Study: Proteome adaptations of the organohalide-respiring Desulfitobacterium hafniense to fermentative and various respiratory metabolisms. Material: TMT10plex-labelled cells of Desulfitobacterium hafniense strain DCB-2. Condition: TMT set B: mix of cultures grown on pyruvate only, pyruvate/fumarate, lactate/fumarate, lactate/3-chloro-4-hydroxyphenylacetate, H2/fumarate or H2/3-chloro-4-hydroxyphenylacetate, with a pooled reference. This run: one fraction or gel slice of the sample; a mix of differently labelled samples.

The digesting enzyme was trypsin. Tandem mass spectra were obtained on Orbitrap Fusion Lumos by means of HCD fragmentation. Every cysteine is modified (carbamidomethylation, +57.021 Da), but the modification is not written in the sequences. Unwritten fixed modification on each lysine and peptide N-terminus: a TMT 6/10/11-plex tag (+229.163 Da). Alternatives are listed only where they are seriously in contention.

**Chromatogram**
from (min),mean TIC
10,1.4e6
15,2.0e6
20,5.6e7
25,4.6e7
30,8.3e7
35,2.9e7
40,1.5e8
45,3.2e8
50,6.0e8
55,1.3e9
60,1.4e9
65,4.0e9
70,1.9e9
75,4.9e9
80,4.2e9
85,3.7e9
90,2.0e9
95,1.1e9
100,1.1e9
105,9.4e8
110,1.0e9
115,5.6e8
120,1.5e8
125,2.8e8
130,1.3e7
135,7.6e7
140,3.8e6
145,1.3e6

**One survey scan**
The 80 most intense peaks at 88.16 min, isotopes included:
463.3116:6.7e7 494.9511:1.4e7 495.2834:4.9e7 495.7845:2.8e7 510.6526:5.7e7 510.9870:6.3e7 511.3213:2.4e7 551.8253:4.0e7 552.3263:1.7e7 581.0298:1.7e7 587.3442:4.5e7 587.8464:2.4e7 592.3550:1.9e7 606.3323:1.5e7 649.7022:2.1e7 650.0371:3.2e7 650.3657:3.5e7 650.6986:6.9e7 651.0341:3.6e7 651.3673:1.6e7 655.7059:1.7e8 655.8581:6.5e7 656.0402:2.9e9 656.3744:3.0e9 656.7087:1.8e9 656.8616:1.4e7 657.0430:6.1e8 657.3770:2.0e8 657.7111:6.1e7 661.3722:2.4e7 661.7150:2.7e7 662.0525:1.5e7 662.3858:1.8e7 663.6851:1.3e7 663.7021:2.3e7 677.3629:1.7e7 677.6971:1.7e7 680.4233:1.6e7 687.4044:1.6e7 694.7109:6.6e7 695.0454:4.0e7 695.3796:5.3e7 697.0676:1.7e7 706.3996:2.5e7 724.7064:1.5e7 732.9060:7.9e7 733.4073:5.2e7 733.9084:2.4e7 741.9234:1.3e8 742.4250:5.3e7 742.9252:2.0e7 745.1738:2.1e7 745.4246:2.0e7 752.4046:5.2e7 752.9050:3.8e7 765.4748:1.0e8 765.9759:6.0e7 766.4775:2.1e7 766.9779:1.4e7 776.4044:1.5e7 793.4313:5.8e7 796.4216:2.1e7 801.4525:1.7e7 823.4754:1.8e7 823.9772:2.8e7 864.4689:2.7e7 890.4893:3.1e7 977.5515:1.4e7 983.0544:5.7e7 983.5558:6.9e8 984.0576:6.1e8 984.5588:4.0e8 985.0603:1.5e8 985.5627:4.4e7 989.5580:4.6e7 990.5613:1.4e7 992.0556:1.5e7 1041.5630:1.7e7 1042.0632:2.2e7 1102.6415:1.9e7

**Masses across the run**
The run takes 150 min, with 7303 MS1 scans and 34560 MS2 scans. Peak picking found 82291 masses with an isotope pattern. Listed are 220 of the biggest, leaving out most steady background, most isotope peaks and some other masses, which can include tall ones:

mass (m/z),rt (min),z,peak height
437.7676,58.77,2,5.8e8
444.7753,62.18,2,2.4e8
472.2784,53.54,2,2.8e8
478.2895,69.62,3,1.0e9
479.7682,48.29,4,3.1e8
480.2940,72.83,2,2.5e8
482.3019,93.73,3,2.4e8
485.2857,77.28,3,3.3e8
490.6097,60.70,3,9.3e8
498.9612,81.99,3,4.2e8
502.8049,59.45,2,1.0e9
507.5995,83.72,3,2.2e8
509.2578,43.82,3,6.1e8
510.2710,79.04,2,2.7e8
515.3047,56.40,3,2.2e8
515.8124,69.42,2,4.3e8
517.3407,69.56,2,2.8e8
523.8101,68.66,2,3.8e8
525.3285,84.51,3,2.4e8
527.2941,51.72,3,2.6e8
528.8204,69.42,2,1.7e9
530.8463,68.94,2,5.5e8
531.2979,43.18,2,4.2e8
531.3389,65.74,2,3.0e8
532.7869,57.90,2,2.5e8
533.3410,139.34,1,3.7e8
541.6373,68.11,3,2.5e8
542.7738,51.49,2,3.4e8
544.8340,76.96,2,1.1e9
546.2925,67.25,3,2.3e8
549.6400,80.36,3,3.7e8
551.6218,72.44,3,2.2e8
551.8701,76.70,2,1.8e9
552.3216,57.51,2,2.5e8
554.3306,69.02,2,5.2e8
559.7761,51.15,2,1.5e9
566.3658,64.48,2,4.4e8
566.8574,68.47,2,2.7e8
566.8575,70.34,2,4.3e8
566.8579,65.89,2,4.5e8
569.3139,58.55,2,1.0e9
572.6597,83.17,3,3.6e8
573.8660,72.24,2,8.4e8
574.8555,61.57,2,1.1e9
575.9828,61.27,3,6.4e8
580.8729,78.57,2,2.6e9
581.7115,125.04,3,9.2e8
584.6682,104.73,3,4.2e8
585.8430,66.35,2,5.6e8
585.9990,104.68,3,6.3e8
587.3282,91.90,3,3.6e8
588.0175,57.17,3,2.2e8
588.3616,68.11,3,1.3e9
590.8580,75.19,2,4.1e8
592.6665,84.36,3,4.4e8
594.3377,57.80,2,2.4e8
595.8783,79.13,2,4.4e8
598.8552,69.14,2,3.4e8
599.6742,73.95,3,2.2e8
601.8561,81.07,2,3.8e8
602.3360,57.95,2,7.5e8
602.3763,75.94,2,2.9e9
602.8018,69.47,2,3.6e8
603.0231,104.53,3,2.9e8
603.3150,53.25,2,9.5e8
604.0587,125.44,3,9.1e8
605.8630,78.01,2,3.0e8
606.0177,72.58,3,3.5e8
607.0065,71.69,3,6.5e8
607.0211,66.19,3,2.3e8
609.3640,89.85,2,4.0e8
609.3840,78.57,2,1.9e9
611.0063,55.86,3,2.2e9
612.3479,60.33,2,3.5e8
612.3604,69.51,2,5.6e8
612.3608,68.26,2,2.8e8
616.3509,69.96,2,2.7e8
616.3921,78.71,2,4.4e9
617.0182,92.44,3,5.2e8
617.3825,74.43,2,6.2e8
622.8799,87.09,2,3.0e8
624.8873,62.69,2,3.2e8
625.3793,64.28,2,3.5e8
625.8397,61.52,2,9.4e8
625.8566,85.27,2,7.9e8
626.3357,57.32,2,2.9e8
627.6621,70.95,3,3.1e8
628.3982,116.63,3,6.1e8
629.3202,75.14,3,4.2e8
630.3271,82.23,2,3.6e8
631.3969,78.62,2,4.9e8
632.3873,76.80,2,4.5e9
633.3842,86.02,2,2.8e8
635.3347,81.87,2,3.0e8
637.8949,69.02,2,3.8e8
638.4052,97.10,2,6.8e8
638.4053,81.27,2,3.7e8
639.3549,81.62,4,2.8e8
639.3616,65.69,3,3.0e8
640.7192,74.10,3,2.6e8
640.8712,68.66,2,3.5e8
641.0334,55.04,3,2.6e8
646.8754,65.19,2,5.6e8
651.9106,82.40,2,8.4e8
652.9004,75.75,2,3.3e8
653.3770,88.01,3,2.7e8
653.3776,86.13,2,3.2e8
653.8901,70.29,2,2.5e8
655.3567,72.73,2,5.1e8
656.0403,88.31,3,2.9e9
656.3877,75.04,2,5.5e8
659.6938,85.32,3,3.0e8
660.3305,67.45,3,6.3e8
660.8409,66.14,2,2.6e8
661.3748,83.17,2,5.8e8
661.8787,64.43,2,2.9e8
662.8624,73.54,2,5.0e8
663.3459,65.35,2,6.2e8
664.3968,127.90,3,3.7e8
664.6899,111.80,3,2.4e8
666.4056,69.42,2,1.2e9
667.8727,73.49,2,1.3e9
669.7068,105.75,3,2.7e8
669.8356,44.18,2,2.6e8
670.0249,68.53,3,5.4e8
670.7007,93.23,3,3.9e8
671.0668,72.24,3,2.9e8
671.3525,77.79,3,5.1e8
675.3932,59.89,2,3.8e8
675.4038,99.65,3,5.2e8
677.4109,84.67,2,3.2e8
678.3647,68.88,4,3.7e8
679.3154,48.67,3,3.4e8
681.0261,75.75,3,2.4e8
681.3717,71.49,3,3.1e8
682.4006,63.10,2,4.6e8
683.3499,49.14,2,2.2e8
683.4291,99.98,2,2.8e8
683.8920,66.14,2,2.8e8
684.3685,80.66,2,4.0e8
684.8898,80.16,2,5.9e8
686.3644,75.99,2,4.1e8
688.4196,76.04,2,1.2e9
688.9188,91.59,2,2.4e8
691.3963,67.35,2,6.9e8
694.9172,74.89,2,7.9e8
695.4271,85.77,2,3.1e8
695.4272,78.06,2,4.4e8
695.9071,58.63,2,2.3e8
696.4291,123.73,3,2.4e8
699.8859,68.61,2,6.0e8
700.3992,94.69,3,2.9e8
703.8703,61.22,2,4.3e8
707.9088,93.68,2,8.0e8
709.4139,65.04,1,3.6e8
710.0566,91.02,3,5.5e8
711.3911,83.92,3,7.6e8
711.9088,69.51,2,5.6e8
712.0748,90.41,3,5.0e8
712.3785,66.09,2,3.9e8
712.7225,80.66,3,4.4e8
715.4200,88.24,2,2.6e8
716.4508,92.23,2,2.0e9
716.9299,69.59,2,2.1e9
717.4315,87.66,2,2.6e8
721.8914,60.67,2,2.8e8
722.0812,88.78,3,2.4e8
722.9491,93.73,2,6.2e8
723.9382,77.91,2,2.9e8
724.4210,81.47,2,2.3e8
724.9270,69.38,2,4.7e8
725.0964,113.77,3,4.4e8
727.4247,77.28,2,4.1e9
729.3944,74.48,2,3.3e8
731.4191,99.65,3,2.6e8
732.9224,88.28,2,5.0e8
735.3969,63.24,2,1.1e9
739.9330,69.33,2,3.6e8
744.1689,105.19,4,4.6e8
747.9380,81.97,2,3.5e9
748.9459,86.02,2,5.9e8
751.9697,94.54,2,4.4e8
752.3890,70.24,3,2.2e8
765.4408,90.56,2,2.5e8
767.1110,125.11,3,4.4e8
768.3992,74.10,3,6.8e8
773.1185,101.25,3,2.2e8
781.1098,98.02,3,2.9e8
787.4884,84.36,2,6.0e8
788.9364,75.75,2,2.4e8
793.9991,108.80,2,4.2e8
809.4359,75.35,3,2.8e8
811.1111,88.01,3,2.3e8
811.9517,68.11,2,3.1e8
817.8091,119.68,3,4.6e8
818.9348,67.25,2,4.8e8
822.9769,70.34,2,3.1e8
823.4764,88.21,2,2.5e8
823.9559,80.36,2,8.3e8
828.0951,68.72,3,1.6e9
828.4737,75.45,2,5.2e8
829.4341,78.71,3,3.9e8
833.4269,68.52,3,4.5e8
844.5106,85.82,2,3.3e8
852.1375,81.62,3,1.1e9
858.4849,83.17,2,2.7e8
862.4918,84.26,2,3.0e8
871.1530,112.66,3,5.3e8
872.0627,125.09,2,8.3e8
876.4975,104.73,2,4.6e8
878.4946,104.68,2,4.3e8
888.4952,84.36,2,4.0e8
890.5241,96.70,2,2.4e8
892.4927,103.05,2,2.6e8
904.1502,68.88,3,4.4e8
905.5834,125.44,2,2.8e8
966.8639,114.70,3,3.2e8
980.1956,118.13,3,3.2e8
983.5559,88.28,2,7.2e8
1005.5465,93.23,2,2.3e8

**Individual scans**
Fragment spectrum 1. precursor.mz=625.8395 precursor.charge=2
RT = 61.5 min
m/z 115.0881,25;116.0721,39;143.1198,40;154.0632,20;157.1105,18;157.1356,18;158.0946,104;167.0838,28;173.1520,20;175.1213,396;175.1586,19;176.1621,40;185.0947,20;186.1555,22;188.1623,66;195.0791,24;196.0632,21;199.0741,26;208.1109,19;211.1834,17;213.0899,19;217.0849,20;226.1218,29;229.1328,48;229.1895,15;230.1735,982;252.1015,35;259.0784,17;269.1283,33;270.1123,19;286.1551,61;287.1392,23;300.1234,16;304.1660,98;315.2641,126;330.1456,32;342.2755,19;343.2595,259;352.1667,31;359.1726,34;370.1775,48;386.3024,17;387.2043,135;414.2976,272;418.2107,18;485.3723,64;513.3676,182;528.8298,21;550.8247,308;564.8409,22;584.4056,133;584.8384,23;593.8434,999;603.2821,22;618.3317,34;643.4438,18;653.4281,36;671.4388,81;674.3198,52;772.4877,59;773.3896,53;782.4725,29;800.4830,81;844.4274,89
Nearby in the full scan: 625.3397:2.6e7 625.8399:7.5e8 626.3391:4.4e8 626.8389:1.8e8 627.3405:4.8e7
Explained peaks: 157.1105 (y1-H2O+); 158.0946 (y1-NH3+); 175.1213 (y1+); 230.1735 (cleaved tag); 286.1551 (y2-H2O+); 287.1392 (y2-NH3+); 304.1660 (y2+); 315.2641 (a1+); 343.2595 (b1+); 386.3024 (a2+); 387.2043 (y3-CH4SO+); 414.2976 (b2+); 485.3723 (a3+); 513.3676 (b3+); 584.4056 (b4+); 593.8434 (precursor-CH4SO++); 603.2821 (y5-CH4SO+); 643.4438 (a5+); 653.4281 (b5-H2O+); 671.4388 (b5+); 674.3198 (y6-CH4SO+); 772.4877 (a6+); 773.3896 (y7-CH4SO+); 782.4725 (b6-H2O+); 800.4830 (b6+); 844.4274 (y8-CH4SO+)
Call: IAVASEM(+15.99)ER
Confidence: high
Protein: Dinitrogenase iron-molybdenum cofactor biosynthesis protein (Dhaf_1986, B8FRB1)

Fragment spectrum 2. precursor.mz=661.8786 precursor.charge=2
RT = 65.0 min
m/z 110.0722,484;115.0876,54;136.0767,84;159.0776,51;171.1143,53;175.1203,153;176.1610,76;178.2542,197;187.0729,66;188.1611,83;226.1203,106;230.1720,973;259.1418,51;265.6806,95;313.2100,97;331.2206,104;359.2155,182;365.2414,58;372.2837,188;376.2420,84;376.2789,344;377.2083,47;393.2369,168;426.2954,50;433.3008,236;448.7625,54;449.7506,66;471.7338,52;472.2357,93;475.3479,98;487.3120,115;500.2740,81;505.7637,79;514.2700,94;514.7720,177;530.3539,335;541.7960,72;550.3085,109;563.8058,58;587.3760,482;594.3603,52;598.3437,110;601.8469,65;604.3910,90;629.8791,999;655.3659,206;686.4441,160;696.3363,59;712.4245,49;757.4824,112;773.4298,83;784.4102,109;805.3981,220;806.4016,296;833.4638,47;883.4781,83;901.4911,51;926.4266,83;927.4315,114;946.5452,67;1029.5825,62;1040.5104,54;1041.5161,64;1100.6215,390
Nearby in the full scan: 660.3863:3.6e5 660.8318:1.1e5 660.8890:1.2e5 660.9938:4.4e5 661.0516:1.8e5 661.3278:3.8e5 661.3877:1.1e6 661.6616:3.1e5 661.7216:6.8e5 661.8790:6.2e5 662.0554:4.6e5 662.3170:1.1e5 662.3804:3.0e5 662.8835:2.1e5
Explained peaks: 230.1720 (cleaved tag); 376.2789 (y1+); 377.2083 (b1+); 426.2954 (b2-CH4SO+); 475.3479 (y2+); 604.3910 (y3+); 629.8791 (precursor-CH4SO++); 655.3659 (b4-CH4SO+); 784.4102 (b5-CH4SO+); 833.4638 (y5+); 883.4781 (b6-CH4SO+); 946.5452 (y6+)
Call: M(+15.99)INDEVK
Confidence: fairly high
Protein: Pyridoxamine 5'-phosphate oxidase-related FMN-binding (Dhaf_0013, B8FXX7)

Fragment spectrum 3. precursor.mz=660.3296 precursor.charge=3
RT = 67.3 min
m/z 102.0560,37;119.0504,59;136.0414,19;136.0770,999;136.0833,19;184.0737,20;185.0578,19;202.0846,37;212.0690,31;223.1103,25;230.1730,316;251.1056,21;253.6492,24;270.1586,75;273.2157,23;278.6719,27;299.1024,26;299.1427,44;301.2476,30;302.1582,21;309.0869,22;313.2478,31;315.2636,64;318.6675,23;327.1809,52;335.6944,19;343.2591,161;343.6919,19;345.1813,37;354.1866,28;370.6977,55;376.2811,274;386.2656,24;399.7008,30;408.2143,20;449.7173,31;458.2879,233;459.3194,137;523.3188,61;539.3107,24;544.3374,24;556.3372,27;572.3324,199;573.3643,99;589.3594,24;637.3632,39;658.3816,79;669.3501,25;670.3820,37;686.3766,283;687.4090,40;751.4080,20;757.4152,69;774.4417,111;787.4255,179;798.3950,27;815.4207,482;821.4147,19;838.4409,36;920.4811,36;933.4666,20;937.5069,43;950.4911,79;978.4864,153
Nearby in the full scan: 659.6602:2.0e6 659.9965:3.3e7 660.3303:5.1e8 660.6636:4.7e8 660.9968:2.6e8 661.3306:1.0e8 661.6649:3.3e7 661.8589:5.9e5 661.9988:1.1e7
Explained peaks: 102.0560 (imm(E)); 136.0770 (imm(Y)); 184.0737 (int(SN-H2O)); 202.0846 (int(SN)); 223.1103 (int(YS-CO)); 230.1730 (cleaved tag); 251.1056 (int(YS)); 253.6492 (y2-NH3++); 315.2636 (a1+); 343.2591 (b1+); 376.2811 (y1+); 458.2879 (b2+); 459.3194 (y2-CH4SO+); 523.3188 (y2+); 544.3374 (a3+); 572.3324 (b3+); 573.3643 (y3-CH4SO+); 637.3632 (y3+); 658.3816 (a4+); 669.3501 (b4-NH3+); 686.3766 (b4+); 687.4090 (y4-CH4SO+); 751.4080 (y4+); 774.4417 (y5-CH4SO+); 787.4255 (a5+); 798.3950 (b5-NH3+); 815.4207 (b5+); 821.4147 (y5-NH3+); 838.4409 (y5+); 937.5069 (y6-CH4SO+); 950.4911 (a6+); 978.4864 (b6+)
Call: IDNNEYYSNNM(+15.99)K
Confidence: high
Protein: Uncharacterized protein (Dhaf_3720, B8FRH6)

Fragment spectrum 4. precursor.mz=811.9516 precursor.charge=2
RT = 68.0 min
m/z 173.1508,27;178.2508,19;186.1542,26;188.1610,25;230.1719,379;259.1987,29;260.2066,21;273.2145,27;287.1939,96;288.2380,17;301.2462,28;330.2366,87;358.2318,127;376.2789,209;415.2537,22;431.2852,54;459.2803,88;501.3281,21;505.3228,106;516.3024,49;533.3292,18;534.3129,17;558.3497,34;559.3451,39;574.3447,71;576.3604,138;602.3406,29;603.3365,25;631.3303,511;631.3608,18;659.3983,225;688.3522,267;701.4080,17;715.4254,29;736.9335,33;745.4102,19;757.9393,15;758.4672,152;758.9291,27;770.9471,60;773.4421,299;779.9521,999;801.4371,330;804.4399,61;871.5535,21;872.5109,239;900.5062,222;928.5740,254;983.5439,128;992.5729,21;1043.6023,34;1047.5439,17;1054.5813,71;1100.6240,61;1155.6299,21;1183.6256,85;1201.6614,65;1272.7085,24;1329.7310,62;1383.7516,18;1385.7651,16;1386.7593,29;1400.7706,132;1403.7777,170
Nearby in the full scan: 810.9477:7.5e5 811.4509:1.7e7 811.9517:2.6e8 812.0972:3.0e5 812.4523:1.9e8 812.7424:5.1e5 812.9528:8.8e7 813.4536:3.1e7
Explained peaks: 230.1719 (cleaved tag); 259.1987 (a1+); 287.1939 (b1+); 330.2366 (a2+); 358.2318 (b2+); 376.2789 (y1+); 431.2852 (a3+); 459.2803 (b3+); 505.3228 (y2+); 516.3024 (b4+); 558.3497 (y3-H2O+); 576.3604 (y3+); 603.3365 (a5+); 631.3303 (b5+); 659.3983 (y4-CH4SO+); 688.3522 (b6+); 758.4672 (y5-CH4SO+); 773.4421 (a7+); 779.9521 (precursor-CH4SO++); 801.4371 (b7+); 871.5535 (y6-CH4SO+); 872.5109 (a8+); 900.5062 (b8+); 928.5740 (y7-CH4SO+); 983.5439 (b9-CH4SO+); 992.5729 (y7+); 1043.6023 (y8-CH4SO+); 1047.5439 (b9+); 1054.5813 (b10-CH4SO+); 1100.6240 (y9-CH4SO+); 1183.6256 (b11-CH4SO+); 1272.7085 (y11-CH4SO+)
Call: GATGDGIVM(+15.99)AEK
Confidence: high
Protein: Urocanate reductase (Dhaf_4309, B8FUP4)

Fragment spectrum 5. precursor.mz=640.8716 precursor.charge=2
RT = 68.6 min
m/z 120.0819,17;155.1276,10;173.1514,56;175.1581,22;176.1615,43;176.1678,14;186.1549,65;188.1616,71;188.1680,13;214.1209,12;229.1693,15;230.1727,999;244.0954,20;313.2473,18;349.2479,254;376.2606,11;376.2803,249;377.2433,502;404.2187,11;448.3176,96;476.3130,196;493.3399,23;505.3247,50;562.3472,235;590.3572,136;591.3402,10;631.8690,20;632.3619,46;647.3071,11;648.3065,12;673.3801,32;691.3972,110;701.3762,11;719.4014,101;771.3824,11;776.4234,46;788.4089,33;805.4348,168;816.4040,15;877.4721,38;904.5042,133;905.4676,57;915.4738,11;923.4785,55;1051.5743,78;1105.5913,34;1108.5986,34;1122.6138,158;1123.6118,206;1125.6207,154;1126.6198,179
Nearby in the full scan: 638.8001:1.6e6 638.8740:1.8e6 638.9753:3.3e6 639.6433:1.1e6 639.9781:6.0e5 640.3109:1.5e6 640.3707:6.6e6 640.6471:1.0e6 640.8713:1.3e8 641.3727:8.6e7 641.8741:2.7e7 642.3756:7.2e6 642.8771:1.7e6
Explained peaks: 120.0819 (imm(F)); 214.1209 (int(VN)); 230.1727 (cleaved tag); 244.0954 (int(NE)); 349.2479 (a1+); 376.2803 (y1+); 377.2433 (b1+); 448.3176 (a2+); 476.3130 (b2+); 505.3247 (y2+); 562.3472 (y3+); 590.3572 (b3+); 631.8690 (precursor-H2O++); 632.3619 (precursor-NH3++); 673.3801 (y4-H2O+); 691.3972 (y4+); 719.4014 (b4+); 776.4234 (b5+); 788.4089 (y5-NH3+); 805.4348 (y5+); 877.4721 (a6+); 904.5042 (y6+); 905.4676 (b6+)
Call: FVNEGEK
Confidence: high
Protein: Elongation factor P (efp, Q24UX6)

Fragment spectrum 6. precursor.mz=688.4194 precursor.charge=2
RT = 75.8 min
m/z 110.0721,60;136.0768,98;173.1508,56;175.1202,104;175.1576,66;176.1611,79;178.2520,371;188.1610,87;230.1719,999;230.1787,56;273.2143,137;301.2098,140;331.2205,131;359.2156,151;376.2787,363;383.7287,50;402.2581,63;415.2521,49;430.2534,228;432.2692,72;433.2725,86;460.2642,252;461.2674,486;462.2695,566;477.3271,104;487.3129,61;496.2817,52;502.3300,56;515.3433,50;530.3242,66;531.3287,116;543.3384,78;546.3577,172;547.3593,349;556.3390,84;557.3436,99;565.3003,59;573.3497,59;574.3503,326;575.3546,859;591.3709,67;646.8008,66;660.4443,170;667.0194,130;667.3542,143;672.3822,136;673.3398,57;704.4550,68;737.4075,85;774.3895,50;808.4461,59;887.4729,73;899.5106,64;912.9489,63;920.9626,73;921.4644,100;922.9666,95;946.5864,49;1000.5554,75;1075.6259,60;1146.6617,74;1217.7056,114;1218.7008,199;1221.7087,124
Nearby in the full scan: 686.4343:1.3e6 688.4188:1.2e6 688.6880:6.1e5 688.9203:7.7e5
Explained peaks: 230.1719 (cleaved tag); 273.2143 (a1+); 301.2098 (b1+); 376.2787 (y1+); 402.2581 (a2+); 430.2534 (b2+); 477.3271 (y2+); 515.3433 (a3+); 543.3384 (b3+); 574.3503 (y3-NH3+); 591.3709 (y3+); 672.3822 (b4+); 704.4550 (y4+); 899.5106 (b6+); 946.5864 (y6+); 1000.5554 (b7+); 1075.6259 (y7+)
Call: AEIELNTK
Confidence: high
Protein: Flagellin (Dhaf_4189, B8FTV4)

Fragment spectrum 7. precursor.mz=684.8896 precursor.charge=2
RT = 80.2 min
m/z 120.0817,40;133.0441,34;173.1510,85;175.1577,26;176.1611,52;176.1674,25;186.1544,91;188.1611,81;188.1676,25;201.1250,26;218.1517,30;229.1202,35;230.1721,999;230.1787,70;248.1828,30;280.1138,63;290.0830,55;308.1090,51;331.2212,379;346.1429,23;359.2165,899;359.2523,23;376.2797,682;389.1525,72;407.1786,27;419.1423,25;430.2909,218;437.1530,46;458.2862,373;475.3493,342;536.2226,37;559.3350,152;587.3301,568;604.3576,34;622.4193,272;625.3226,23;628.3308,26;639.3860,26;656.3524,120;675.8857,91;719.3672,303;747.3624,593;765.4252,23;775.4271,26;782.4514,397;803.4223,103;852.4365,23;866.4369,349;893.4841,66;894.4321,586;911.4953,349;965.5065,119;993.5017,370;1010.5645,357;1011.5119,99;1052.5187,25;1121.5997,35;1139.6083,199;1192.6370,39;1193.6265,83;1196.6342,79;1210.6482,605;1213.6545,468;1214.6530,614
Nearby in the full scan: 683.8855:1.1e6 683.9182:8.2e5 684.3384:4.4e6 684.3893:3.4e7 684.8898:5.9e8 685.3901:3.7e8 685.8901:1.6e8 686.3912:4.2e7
Explained peaks: 120.0817 (imm(F)); 133.0441 (imm(C(cam))); 201.1250 (int(VE-CO)); 229.1202 (int(VE)); 230.1721 (cleaved tag); 280.1138 (int(CF-CO)); 290.0830 (int(EC)); 308.1090 (int(CF)); 331.2212 (a1+); 359.2165 (b1+); 359.2523 (y1-NH3+); 376.2797 (y1+); 389.1525 (int(VEC)); 407.1786 (int(CFV)); 419.1423 (int(ECF-H2O)); 430.2909 (a2+); 437.1530 (int(ECF)); 458.2862 (b2+); 475.3493 (y2+); 536.2226 (int(VECF)); 559.3350 (a3+); 587.3301 (b3+); 622.4193 (y3+); 675.8857 (precursor-H2O++); 719.3672 (a4+); 747.3624 (b4+); 765.4252 (y4-NH3+); 782.4514 (y4+); 866.4369 (a5+); 893.4841 (y5-H2O+); 894.4321 (b5+); 911.4953 (y5+); 965.5065 (a6+); 993.5017 (b6+); 1010.5645 (y6+)
Call: EVECFVK
Confidence: high
Protein: Small ribosomal subunit protein uS11 (rpsK, B8G1Z2)

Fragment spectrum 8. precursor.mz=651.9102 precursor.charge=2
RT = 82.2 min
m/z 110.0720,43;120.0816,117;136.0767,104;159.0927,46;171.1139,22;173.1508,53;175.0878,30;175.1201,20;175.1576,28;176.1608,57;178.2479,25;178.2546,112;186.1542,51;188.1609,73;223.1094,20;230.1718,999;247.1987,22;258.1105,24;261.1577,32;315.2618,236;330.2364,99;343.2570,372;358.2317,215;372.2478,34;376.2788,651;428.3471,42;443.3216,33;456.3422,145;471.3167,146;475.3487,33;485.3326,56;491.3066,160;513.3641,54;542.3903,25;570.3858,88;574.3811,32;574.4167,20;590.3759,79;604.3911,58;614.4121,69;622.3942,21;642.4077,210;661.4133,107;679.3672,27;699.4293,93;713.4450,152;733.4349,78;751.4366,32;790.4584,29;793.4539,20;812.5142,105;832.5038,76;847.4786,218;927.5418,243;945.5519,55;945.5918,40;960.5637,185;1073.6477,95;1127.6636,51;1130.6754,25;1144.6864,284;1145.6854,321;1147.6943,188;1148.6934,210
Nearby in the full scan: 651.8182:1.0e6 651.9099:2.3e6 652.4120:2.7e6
Explained peaks: 171.1139 (int(IG)); 230.1718 (cleaved tag); 258.1105 (int(GEA)); 315.2618 (a1+); 343.2570 (b1+); 376.2788 (y1+); 428.3471 (a2+); 456.3422 (b2+); 491.3066 (y2+); 513.3641 (b3+); 590.3759 (y3+); 614.4121 (a4+); 642.4077 (b4+); 661.4133 (y4+); 713.4450 (b5+); 790.4584 (y5+); 812.5142 (b6+); 847.4786 (y6+); 927.5418 (b7+); 960.5637 (y7+)
Call: LIGEAVDK
Confidence: high
Protein: Ferredoxin (Dhaf_3879, B8FSA7)

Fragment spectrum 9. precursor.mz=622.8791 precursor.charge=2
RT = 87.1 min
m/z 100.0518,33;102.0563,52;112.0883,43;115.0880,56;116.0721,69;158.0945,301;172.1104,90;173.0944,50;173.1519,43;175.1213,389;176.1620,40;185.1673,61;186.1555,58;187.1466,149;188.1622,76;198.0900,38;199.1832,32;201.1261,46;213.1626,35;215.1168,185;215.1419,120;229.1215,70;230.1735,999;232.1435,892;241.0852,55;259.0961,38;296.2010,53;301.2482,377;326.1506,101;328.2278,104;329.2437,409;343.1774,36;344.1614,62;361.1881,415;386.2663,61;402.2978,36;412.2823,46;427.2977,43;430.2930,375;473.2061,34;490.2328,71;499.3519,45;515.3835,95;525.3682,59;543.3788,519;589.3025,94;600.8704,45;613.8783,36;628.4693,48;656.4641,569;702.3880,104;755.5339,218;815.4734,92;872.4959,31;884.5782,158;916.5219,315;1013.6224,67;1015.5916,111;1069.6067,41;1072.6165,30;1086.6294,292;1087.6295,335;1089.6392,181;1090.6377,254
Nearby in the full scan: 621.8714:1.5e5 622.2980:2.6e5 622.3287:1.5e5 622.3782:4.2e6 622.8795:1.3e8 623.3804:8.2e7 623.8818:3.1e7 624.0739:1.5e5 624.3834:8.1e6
Explained peaks: 102.0563 (imm(E)); 112.0883 (imm(R-NH3)); 158.0945 (y1-NH3+); 175.1213 (y1+); 185.1673 (int(LV-CO)); 187.1466 (int(TL-CO)); 201.1261 (int(VE-CO)); 213.1626 (int(LV)); 215.1168 (y2-NH3+); 215.1419 (int(TL)); 229.1215 (int(VE)); 230.1735 (cleaved tag); 232.1435 (y2+); 241.0852 (int(EE-H2O)); 259.0961 (int(EE)); 301.2482 (a1+); 328.2278 (int(TLL)); 329.2437 (b1+); 343.1774 (y3-H2O+); 344.1614 (y3-NH3+); 361.1881 (y3+); 402.2978 (a2+); 412.2823 (b2-H2O+); 427.2977 (int(TLLV)); 430.2930 (b2+); 473.2061 (y4-NH3+); 490.2328 (y4+); 515.3835 (a3+); 525.3682 (b3-H2O+); 543.3788 (b3+); 589.3025 (y5+); 613.8783 (precursor-H2O++); 628.4693 (a4+); 656.4641 (b4+); 702.3880 (y6+); 755.5339 (b5+); 815.4734 (y7+); 884.5782 (b6+); 916.5219 (y8+); 1013.6224 (b7+)
Call: VTLLVEEGR
Confidence: high
Protein: Ribosome hibernation promoting factor (hpf, B8FYZ1)

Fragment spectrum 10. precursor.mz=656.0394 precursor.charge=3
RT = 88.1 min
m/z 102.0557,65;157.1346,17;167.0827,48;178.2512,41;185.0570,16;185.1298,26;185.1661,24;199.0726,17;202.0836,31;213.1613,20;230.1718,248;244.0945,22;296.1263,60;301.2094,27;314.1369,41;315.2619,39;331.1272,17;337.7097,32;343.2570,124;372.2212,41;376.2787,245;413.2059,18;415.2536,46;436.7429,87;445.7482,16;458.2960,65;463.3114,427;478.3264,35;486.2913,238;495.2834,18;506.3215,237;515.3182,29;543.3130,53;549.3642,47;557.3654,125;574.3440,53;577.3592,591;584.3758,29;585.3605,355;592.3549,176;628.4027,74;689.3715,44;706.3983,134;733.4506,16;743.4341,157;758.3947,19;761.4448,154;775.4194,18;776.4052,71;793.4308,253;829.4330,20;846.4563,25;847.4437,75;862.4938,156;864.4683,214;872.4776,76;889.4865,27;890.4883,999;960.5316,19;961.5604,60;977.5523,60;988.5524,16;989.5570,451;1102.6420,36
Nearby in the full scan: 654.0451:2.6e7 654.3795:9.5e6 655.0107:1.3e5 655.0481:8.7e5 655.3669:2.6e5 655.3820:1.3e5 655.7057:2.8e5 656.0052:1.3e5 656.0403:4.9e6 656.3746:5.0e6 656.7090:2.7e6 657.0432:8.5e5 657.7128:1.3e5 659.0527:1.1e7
Explained peaks: 102.0557 (imm(E)); 157.1346 (int(IA-CO)); 185.1298 (int(IA)); 185.1661 (int(VI-CO)); 202.0836 (int(SN)); 213.1613 (int(VI)); 230.1718 (cleaved tag); 244.0945 (int(NE)); 296.1263 (int(PSE-H2O)); 314.1369 (int(PSE)); 315.2619 (a1+); 331.1272 (int(SNE)); 343.2570 (b1+); 376.2787 (y1+); 413.2059 (int(PSEV)); 463.3114 (y2+); 478.3264 (a2+); 506.3215 (b2+); 549.3642 (a3+); 574.3440 (y3-H2O+); 577.3592 (b3+); 592.3549 (y3+); 689.3715 (y4-NH3+); 706.3983 (y4+); 733.4506 (a5+); 743.4341 (b5-H2O+); 761.4448 (b5+); 775.4194 (y5-H2O+); 776.4052 (y5-NH3+); 793.4308 (y5+); 846.4563 (y6-H2O+); 847.4437 (y6-NH3+); 862.4938 (a6+); 864.4683 (y6+); 872.4776 (b6-H2O+); 890.4883 (b6+); 960.5316 (y7-NH3+); 961.5604 (a7+); 977.5523 (y7+); 989.5570 (b7+); 1102.6420 (b8+)
Call: LYAPSEVIASNESK
Confidence: high
Protein: Putative cell wall binding repeat 2-containing protein (Dhaf_4483, B8FWI6)

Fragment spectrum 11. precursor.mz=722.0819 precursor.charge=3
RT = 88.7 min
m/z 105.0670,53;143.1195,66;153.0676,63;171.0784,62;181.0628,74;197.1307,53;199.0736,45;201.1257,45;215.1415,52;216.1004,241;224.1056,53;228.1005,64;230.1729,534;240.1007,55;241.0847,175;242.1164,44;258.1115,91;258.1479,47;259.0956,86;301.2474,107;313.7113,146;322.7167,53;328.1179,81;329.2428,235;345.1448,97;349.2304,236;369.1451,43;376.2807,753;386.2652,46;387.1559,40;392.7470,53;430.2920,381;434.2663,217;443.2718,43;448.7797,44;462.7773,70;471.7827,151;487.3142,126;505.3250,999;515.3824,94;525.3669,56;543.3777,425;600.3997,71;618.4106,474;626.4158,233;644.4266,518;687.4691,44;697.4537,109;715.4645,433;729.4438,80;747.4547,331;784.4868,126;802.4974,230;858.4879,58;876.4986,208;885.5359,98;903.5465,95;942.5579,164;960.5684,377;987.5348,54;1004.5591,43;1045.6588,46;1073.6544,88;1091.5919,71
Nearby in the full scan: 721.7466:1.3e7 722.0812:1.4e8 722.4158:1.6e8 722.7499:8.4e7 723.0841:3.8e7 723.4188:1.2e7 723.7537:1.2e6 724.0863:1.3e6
Explained peaks: 197.1307 (int(TI-H2O)); 201.1257 (int(LS)); 215.1415 (int(TI)); 216.1004 (int(SQ)); 230.1729 (cleaved tag); 240.1007 (int(QE-H2O)); 241.0847 (int(EE-H2O)); 258.1115 (int(QE)); 258.1479 (int(GLS)); 259.0956 (int(EE)); 301.2474 (a1+); 329.2428 (b1+); 345.1448 (int(SQE)); 369.1451 (int(QEE-H2O)); 376.2807 (y1+); 387.1559 (int(QEE)); 430.2920 (b2+); 487.3142 (y2-H2O+); 505.3250 (y2+); 515.3824 (a3+); 525.3669 (b3-H2O+); 543.3777 (b3+); 600.3997 (y3-H2O+); 618.4106 (y3+); 626.4158 (b4-H2O+); 644.4266 (b4+); 687.4691 (a5+); 697.4537 (b5-H2O+); 715.4645 (b5+); 729.4438 (y4-H2O+); 747.4547 (y4+); 784.4868 (b6-H2O+); 802.4974 (b6+); 858.4879 (y5-H2O+); 876.4986 (y5+); 885.5359 (b7-H2O+); 903.5465 (b7+); 942.5579 (b8-H2O+); 960.5684 (b8+); 987.5348 (y6-NH3+); 1004.5591 (y6+); 1045.6588 (a9+); 1073.6544 (b9+); 1091.5919 (y7+)
Call: VTITASTGLSQEEIEK
Confidence: high
Protein: Chaperone protein DnaK (dnaK, B8FUN4)

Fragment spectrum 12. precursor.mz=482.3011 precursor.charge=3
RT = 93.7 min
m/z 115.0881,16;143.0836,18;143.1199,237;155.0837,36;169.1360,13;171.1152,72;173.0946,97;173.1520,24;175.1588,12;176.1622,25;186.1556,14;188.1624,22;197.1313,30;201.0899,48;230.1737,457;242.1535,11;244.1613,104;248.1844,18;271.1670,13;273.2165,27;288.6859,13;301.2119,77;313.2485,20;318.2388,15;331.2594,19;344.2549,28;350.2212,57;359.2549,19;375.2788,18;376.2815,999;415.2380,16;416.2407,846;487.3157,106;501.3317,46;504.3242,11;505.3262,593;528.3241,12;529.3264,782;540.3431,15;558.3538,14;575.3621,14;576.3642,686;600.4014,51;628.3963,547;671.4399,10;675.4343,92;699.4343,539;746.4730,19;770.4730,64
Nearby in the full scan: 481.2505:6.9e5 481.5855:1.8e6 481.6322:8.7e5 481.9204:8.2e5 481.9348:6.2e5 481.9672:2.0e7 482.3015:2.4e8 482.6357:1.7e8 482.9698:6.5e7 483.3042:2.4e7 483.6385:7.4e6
Explained peaks: 115.0881 (int(AA-CO)); 143.0836 (int(AA)); 143.1199 (int(VA-CO)); 171.1152 (int(VA)); 173.0946 (int(AE-CO)); 201.0899 (int(AE)); 230.1737 (cleaved tag); 242.1535 (int(VAA)); 244.1613 (y2-H2O++); 273.2165 (a1+); 288.6859 (y3++); 301.2119 (b1+); 359.2549 (y1-NH3+); 376.2815 (y1+); 416.2407 (b2+); 487.3157 (y2-H2O+); 501.3317 (a3+); 505.3262 (y2+); 529.3264 (b3+); 558.3538 (y3-H2O+); 576.3642 (y3+); 600.4014 (a4+); 628.3963 (b4+); 671.4399 (a5+); 675.4343 (y4+); 699.4343 (b5+); 746.4730 (y5+); 770.4730 (b6+)
Call: ADLVAAVAEK
Confidence: high
Protein: Histone family protein DNA-binding protein (Dhaf_0135, B8FZC1)

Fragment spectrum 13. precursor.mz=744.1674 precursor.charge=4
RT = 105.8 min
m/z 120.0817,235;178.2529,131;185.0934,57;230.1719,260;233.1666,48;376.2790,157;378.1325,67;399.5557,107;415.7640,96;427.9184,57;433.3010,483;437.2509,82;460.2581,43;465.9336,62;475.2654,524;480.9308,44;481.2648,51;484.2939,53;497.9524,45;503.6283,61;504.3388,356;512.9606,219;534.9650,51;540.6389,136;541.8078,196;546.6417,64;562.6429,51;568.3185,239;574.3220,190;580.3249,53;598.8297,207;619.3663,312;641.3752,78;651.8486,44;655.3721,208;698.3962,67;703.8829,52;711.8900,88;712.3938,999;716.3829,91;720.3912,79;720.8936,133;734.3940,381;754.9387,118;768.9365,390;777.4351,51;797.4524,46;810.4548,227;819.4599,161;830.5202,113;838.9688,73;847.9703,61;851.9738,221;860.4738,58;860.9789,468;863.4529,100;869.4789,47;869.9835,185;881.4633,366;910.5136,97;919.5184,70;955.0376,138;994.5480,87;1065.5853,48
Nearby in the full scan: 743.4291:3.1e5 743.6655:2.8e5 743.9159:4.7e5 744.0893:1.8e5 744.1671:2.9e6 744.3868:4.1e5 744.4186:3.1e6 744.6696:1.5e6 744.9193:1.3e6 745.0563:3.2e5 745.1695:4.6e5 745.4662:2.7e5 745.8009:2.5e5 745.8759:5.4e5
Explained peaks: 120.0817 (imm(F)); 230.1719 (cleaved tag); 376.2790 (y1+); 378.1325 (int(FDD)); 399.5557 (b6+++); 415.7640 (b3++); 433.3010 (y2+); 437.2509 (b7+++); 475.2654 (b8+++); 484.2939 (b4++); 504.3388 (y3+); 512.9606 (b9+++); 541.8078 (b5++); 546.6417 (b10+++); 580.3249 (b11+++); 598.8297 (b6++); 619.3663 (y4+); 655.3721 (b7++); 698.3962 (b15+++); 703.8829 (b8-NH3++); 712.3938 (b8++); 716.3829 (y5-H2O+); 734.3940 (y5+); 768.9365 (b9++); 810.4548 (b10-H2O++); 819.4599 (b10++); 830.5202 (b3+); 860.9789 (b11-H2O++); 863.4529 (y6-H2O+); 869.9835 (b11++); 881.4633 (y6+); 910.5136 (b12-H2O++); 919.5184 (b12++); 955.0376 (b13++); 994.5480 (y7+); 1065.5853 (y8+)
Call: QKDHDNLNITTVAALFDDAGK
Confidence: high
Protein: Peptidoglycan-binding LysM (Dhaf_2242, B8FSR2)

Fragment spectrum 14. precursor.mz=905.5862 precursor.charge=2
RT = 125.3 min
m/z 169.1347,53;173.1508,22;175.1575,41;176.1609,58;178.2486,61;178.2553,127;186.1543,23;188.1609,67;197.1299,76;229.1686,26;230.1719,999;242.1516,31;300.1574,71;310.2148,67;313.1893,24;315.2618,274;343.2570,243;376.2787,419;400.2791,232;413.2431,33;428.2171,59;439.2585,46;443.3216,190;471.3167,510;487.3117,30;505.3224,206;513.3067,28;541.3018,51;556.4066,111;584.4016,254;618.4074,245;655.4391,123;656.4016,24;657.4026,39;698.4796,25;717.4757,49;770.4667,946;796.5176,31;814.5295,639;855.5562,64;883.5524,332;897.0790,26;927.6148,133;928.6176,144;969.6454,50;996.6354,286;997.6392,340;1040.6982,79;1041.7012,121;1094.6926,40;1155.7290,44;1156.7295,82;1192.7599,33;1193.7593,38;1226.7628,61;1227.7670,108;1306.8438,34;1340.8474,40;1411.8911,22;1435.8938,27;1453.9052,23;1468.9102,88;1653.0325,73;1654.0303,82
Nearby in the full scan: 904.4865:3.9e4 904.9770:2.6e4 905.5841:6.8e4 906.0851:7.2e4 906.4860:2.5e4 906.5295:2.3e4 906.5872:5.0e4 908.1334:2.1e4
Explained peaks: 169.1347 (int(PV-CO)); 197.1299 (int(PV)); 230.1719 (cleaved tag); 242.1516 (int(GAI)); 300.1574 (int(IAD)); 310.2148 (int(LPV)); 313.1893 (int(GAIA)); 315.2618 (a1+); 343.2570 (b1+); 376.2787 (y1+); 400.2791 (b2+); 413.2431 (int(IADI)); 439.2585 (int(DILP)); 443.3216 (a3+); 471.3167 (b3+); 487.3117 (y2-H2O+); 505.3224 (y2+); 556.4066 (a4+); 584.4016 (b4+); 618.4074 (y3+); 655.4391 (b5+); 717.4757 (y4+); 770.4667 (b6+); 796.5176 (y5-H2O+); 814.5295 (y5+); 855.5562 (a7+); 883.5524 (b7+); 927.6148 (y6+); 928.6176 (y6+ M+1); 996.6354 (b8+); 997.6392 (b8+ M+1); 1040.6982 (y7+); 1155.7290 (y8+); 1192.7599 (b10+); 1193.7593 (b10+ M+1); 1226.7628 (y9+)
Call: IGAIADILPVLEK
Confidence: high
Protein: Chaperonin GroEL (groEL, B8FNT7)

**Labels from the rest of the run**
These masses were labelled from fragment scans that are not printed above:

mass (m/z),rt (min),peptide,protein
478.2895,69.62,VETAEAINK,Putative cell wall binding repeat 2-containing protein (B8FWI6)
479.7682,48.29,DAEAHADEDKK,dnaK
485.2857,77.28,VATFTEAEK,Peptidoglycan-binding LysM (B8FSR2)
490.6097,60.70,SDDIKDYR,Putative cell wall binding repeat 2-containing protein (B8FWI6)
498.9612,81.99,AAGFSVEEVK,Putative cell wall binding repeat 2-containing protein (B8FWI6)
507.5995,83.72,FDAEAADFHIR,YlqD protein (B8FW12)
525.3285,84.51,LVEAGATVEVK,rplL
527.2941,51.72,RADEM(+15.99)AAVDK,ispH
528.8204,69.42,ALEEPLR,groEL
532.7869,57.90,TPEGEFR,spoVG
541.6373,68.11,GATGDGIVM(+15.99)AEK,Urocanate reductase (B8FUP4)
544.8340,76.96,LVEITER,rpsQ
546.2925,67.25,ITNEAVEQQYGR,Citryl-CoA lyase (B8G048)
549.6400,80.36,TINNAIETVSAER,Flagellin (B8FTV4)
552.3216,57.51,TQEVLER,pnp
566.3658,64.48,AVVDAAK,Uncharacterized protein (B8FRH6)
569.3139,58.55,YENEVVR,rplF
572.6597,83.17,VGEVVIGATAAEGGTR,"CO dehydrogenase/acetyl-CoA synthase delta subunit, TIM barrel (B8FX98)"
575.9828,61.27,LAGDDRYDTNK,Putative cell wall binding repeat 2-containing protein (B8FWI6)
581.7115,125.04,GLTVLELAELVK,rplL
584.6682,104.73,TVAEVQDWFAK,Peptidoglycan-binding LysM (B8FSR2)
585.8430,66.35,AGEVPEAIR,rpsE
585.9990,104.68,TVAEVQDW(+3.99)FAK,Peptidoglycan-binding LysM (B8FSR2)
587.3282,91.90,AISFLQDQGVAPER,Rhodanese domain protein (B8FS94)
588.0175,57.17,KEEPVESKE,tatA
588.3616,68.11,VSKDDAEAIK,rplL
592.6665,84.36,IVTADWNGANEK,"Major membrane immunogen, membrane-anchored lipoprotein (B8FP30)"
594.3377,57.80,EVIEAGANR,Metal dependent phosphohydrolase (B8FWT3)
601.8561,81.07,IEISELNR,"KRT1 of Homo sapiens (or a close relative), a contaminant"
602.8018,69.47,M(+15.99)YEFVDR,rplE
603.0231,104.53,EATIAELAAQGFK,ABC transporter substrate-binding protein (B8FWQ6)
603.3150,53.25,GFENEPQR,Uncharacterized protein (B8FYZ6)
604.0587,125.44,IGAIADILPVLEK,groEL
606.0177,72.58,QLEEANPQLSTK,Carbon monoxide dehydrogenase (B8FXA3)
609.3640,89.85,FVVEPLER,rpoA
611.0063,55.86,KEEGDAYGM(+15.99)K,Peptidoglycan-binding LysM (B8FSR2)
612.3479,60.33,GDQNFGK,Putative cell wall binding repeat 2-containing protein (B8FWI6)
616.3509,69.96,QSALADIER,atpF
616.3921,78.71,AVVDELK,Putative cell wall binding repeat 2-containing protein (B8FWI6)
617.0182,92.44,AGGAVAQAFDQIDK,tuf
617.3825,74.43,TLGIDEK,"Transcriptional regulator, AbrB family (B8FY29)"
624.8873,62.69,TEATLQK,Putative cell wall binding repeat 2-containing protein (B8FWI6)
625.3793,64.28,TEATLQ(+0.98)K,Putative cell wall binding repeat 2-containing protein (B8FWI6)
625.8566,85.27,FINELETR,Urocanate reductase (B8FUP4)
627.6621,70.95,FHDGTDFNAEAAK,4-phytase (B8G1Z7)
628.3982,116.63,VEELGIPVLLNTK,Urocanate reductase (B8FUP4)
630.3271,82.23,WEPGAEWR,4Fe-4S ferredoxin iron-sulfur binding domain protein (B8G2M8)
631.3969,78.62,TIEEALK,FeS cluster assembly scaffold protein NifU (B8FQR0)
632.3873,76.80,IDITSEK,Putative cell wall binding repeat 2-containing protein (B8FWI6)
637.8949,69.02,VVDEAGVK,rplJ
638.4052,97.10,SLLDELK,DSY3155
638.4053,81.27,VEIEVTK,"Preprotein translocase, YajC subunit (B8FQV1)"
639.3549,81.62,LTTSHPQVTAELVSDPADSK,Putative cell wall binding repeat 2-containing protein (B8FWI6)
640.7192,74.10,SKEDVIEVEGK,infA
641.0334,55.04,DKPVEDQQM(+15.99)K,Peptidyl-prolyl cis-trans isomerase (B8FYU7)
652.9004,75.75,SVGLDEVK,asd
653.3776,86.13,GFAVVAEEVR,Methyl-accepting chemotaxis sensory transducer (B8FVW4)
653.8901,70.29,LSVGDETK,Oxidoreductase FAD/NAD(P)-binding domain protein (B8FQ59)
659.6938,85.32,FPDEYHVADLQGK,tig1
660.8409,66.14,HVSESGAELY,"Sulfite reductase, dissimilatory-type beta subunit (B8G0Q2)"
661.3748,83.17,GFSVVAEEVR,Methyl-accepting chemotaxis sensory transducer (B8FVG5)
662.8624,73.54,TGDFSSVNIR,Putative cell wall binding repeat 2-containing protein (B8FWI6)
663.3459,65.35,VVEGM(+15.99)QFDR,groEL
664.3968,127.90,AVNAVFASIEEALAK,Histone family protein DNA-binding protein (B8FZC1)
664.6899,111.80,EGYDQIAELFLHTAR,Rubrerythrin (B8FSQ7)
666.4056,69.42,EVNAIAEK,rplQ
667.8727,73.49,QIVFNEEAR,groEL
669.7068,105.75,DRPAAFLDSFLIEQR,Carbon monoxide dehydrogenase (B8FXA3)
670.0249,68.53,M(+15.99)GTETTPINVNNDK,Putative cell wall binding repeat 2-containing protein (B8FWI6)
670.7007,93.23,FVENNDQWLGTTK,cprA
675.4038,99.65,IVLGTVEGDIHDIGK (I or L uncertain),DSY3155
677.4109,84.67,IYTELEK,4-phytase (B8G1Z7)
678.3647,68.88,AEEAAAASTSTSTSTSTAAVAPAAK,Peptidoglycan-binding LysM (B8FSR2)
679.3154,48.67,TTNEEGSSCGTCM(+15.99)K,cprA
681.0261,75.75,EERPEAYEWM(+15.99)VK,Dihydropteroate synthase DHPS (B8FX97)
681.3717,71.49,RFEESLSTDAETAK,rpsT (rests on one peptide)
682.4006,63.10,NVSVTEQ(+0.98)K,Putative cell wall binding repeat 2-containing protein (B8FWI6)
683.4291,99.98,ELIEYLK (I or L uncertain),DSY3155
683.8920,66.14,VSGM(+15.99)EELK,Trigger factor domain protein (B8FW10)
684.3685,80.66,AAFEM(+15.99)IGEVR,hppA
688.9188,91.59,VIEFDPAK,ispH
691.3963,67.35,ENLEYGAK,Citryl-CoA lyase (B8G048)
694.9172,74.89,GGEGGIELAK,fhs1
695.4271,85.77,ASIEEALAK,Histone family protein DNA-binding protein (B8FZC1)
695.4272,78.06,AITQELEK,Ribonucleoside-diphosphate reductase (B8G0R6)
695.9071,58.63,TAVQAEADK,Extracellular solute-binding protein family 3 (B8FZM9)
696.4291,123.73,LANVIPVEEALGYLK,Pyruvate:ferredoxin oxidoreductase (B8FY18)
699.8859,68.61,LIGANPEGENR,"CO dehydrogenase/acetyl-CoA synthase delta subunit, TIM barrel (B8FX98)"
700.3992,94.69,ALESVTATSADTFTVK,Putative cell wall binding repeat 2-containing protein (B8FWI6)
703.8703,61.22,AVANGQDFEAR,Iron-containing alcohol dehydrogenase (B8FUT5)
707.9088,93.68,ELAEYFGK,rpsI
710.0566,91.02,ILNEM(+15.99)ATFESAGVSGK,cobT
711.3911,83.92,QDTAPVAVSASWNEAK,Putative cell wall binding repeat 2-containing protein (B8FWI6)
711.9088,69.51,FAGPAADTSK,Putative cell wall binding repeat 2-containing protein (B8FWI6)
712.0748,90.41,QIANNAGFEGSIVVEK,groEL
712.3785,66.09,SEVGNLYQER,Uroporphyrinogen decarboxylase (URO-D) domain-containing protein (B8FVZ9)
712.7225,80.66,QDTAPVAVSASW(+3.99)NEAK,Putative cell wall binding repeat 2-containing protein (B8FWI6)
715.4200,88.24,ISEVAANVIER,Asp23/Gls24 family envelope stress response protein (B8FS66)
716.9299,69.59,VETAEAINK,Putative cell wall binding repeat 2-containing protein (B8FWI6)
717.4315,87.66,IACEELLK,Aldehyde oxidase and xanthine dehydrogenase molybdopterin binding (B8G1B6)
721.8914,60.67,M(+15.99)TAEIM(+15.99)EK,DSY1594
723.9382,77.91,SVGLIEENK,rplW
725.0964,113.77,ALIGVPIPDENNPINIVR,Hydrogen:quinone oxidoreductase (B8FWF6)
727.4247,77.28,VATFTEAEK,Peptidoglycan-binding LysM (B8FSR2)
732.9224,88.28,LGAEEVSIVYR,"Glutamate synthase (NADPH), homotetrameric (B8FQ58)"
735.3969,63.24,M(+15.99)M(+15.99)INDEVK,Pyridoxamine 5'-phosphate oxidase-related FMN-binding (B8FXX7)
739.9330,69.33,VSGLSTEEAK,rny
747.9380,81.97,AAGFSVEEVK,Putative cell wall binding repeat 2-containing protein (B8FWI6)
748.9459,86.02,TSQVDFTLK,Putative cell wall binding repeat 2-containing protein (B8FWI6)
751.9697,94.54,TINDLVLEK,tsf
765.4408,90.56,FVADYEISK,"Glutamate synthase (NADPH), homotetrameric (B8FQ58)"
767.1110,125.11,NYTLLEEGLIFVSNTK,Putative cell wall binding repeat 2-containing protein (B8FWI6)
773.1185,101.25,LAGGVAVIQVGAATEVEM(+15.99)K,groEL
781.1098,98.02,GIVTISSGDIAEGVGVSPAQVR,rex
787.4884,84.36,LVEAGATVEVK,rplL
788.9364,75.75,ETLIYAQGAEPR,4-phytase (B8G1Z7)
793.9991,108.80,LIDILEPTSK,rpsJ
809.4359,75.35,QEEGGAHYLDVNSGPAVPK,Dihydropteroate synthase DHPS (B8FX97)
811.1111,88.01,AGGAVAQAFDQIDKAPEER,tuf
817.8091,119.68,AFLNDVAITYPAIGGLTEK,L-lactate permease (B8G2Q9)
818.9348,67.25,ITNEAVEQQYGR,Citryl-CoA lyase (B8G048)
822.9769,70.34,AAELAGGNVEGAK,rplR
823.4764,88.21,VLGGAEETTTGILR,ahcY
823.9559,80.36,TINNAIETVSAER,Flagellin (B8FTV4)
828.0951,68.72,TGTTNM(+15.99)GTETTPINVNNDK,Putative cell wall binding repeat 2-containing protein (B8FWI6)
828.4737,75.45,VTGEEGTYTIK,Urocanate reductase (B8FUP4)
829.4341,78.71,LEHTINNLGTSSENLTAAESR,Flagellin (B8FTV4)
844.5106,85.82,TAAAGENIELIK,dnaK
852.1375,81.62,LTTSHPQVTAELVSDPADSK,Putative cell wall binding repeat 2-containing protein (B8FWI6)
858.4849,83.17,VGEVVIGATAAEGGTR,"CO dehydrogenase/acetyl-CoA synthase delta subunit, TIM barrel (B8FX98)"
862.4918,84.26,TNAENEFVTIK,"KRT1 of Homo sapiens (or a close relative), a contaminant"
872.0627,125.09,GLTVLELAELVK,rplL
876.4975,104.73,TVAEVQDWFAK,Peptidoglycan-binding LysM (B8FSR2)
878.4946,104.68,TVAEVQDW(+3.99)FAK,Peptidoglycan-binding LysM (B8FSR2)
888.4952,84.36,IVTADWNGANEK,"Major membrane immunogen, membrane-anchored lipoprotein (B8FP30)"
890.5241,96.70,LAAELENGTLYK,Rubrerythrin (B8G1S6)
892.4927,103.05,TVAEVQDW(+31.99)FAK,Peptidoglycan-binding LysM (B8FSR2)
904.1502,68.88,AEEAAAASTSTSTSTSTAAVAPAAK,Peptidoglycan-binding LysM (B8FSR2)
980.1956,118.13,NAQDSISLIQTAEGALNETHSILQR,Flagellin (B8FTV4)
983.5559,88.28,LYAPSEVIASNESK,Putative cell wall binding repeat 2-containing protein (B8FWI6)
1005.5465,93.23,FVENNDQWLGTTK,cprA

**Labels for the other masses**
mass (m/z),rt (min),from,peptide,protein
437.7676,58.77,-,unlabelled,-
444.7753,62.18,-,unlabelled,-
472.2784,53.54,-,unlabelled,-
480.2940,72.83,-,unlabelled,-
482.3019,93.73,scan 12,ADLVAAVAEK,Histone family protein DNA-binding protein (B8FZC1)
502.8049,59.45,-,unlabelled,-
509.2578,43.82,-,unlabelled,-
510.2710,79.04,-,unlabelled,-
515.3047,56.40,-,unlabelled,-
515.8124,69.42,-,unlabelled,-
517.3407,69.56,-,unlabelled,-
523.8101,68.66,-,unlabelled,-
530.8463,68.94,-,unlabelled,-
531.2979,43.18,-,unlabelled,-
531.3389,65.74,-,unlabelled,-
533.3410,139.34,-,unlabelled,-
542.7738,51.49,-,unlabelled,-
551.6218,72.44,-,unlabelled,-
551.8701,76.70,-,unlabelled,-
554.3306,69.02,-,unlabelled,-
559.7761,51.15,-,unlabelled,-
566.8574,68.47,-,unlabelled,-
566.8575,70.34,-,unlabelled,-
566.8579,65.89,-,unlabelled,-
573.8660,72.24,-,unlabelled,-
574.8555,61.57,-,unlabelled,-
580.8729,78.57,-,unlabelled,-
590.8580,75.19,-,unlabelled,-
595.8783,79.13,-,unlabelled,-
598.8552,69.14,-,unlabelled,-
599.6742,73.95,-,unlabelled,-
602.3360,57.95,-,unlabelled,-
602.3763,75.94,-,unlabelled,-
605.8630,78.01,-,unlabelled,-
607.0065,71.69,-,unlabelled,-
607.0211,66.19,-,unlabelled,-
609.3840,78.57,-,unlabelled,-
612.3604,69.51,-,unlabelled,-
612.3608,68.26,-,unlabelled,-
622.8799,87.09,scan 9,VTLLVEEGR,hpf
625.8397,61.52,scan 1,IAVASEM(+15.99)ER,Dinitrogenase iron-molybdenum cofactor biosynthesis protein (B8FRB1)
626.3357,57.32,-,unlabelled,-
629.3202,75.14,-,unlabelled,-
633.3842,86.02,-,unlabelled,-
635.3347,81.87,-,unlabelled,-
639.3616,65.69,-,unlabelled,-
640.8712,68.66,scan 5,FVNEGEK,efp
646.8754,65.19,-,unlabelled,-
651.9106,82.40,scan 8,LIGEAVDK,Ferredoxin (B8FSA7)
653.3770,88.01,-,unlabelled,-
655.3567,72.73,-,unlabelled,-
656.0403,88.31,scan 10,LYAPSEVIASNESK,Putative cell wall binding repeat 2-containing protein (B8FWI6)
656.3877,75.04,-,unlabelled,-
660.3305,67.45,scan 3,IDNNEYYSNNM(+15.99)K,Uncharacterized protein (B8FRH6)
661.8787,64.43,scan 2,M(+15.99)INDEVK,Pyridoxamine 5'-phosphate oxidase-related FMN-binding (B8FXX7)
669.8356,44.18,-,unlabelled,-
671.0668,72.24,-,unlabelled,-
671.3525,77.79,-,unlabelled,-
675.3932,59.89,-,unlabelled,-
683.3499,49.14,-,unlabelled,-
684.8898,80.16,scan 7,EVECFVK,rpsK
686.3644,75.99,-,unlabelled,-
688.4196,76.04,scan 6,AEIELNTK,Flagellin (B8FTV4)
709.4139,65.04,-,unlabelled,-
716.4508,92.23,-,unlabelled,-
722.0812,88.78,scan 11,VTITASTGLSQEEIEK,dnaK
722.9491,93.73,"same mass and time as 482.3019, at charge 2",ADLVAAVAEK,Histone family protein DNA-binding protein (B8FZC1)
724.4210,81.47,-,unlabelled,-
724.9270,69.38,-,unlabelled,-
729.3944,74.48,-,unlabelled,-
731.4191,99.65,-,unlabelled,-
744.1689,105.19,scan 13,QKDHDNLNITTVAALFDDAGK,Peptidoglycan-binding LysM (B8FSR2)
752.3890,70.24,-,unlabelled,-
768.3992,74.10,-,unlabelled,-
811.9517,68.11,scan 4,GATGDGIVM(+15.99)AEK,Urocanate reductase (B8FUP4)
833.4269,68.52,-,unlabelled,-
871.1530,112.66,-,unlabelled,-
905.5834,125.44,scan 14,IGAIADILPVLEK,groEL
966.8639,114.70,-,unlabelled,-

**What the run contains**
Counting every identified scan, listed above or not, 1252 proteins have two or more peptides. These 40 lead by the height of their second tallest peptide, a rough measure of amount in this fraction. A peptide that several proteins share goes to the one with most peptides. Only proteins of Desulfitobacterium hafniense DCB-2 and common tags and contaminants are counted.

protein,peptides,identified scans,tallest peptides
"Putative cell wall binding repeat 2-containing protein (Dhaf_4483, B8FWI6)",91,271,4.5e9 4.4e9 3.5e9
"Peptidoglycan-binding LysM (Dhaf_2242, B8FSR2)",24,77,4.1e9 2.2e9 4.6e8
"Chaperonin GroEL (groEL, B8FNT7)",42,67,1.7e9 1.3e9 9.1e8
"Large ribosomal subunit protein bL12 (rplL, B8G1V3)",8,22,1.3e9 9.2e8 6.0e8
"Flagellin (Dhaf_4189, B8FTV4)",24,47,1.2e9 8.3e8 3.9e8
"Urocanate reductase (Dhaf_4309, B8FUP4)",25,49,7.9e8 6.1e8 5.2e8
"Corrinoid protein DSY3155 (DSY3155, Q24SP8)",12,24,6.8e8 5.2e8 2.8e8
"Elongation factor Tu (tuf, B8G1W4)",21,39,5.2e8 5.0e8 2.3e8
"Citryl-CoA lyase (Dhaf_3086, B8G048)",11,16,6.9e8 4.8e8 2.4e7
"Uncharacterized protein (Dhaf_3720, B8FRH6)",18,36,6.3e8 4.4e8 1.1e8
"CO dehydrogenase/acetyl-CoA synthase delta subunit, TIM barrel (Dhaf_2793, B8FX98)",11,17,6.0e8 3.6e8 1.9e7
"3-chloro-4-hydroxyphenylacetate reductive dehalogenase (cprA, P81594)",22,57,3.9e8 3.4e8 9.5e7
"Chaperone protein DnaK (dnaK, B8FUN4)",26,45,3.3e8 3.1e8 2.4e8
"4-phytase (Dhaf_0453, B8G1Z7)",15,25,3.2e8 3.1e8 2.4e8
"Histone family protein DNA-binding protein (Dhaf_0135, B8FZC1)",7,19,3.7e8 3.1e8 2.4e8
"Keratin, type II cytoskeletal 1 (KRT1, P04264, Homo sapiens), a common contaminant",16,26,3.8e8 3.0e8 1.8e8
"Pyridoxamine 5'-phosphate oxidase-related FMN-binding (Dhaf_0013, B8FXX7)",8,17,1.1e9 2.9e8 9.8e6
"Carbon monoxide dehydrogenase (Dhaf_2798, B8FXA3)",22,31,3.5e8 2.7e8 4.1e7
"Glutamate synthase (NADPH), homotetrameric (Dhaf_3501, B8FQ58)",14,31,5.0e8 2.5e8 7.3e7
"4-hydroxy-3-methylbut-2-enyl diphosphate reductase (ispH, B8G2Q3)",15,34,2.6e8 2.4e8 2.2e8
"Dihydropteroate synthase DHPS (Dhaf_2792, B8FX97)",9,15,2.8e8 2.4e8 2.6e7
"Redox-sensing transcriptional repressor Rex (rex, B8FVF9)",14,27,2.9e8 2.1e8 1.1e8
"Elongation factor Ts (tsf, B8FRG4)",10,21,4.4e8 2.1e8 2.6e7
"Rubrerythrin (Dhaf_2235, B8FSQ7)",11,28,2.4e8 2.0e8 2.2e7
"Peptidyl-prolyl cis-trans isomerase (Dhaf_2997, B8FYU7)",3,10,2.6e8 2.0e8 9.9e5
"DNA-directed RNA polymerase subunit alpha (rpoA, B8G1Z4)",18,24,4.0e8 1.9e8 1.9e8
"Ribonuclease Y (rny, Q24W62)",15,23,3.6e8 1.9e8 9.5e7
"Keratin, type I cytoskeletal 10 (KRT10, P13645, Homo sapiens), a common contaminant",18,21,2.5e8 1.9e8 1.9e8
"Small ribosomal subunit protein uS5 (rpsE, B8G1Y3)",4,6,5.6e8 1.9e8 6.7e7
"2-hydroxyglutaryl-CoA dehydratase D-component (Dhaf_3912, B8FSD9)",11,25,2.1e8 1.8e8 1.2e7
"Polyribonucleotide nucleotidyltransferase (pnp, B8FR00)",14,31,2.5e8 1.7e8 1.3e8
"Putative K(+)-stimulated pyrophosphate-energized sodium pump (hppA, B8FXV7)",12,20,4.0e8 1.7e8 2.5e7
"4Fe-4S ferredoxin-type domain-containing protein (Dhaf_3083, B8G045)",12,17,2.0e8 1.7e8 1.7e8
"Preprotein translocase, YajC subunit (Dhaf_3621, B8FQV1)",4,7,3.7e8 1.7e8 1.8e7
"Pyruvate:ferredoxin oxidoreductase (Dhaf_0054, B8FY18)",45,72,2.4e8 1.6e8 9.0e7
"Band 7 protein (Dhaf_3314, B8G2I2)",15,24,2.0e8 1.6e8 8.2e7
"Large ribosomal subunit protein uL6 (rplF, B8G1Y1)",9,17,1.0e9 1.6e8 4.8e7
"Enolase 2 (eno2, Q24MW5)",4,7,1.7e8 1.6e8 2.0e7
"Co-chaperonin GroES (groES, B8FNT6)",5,19,9.5e8 1.5e8 9.4e7
"Aspartate-semialdehyde dehydrogenase (asd, B8FQZ0)",7,15,3.3e8 1.5e8 8.6e7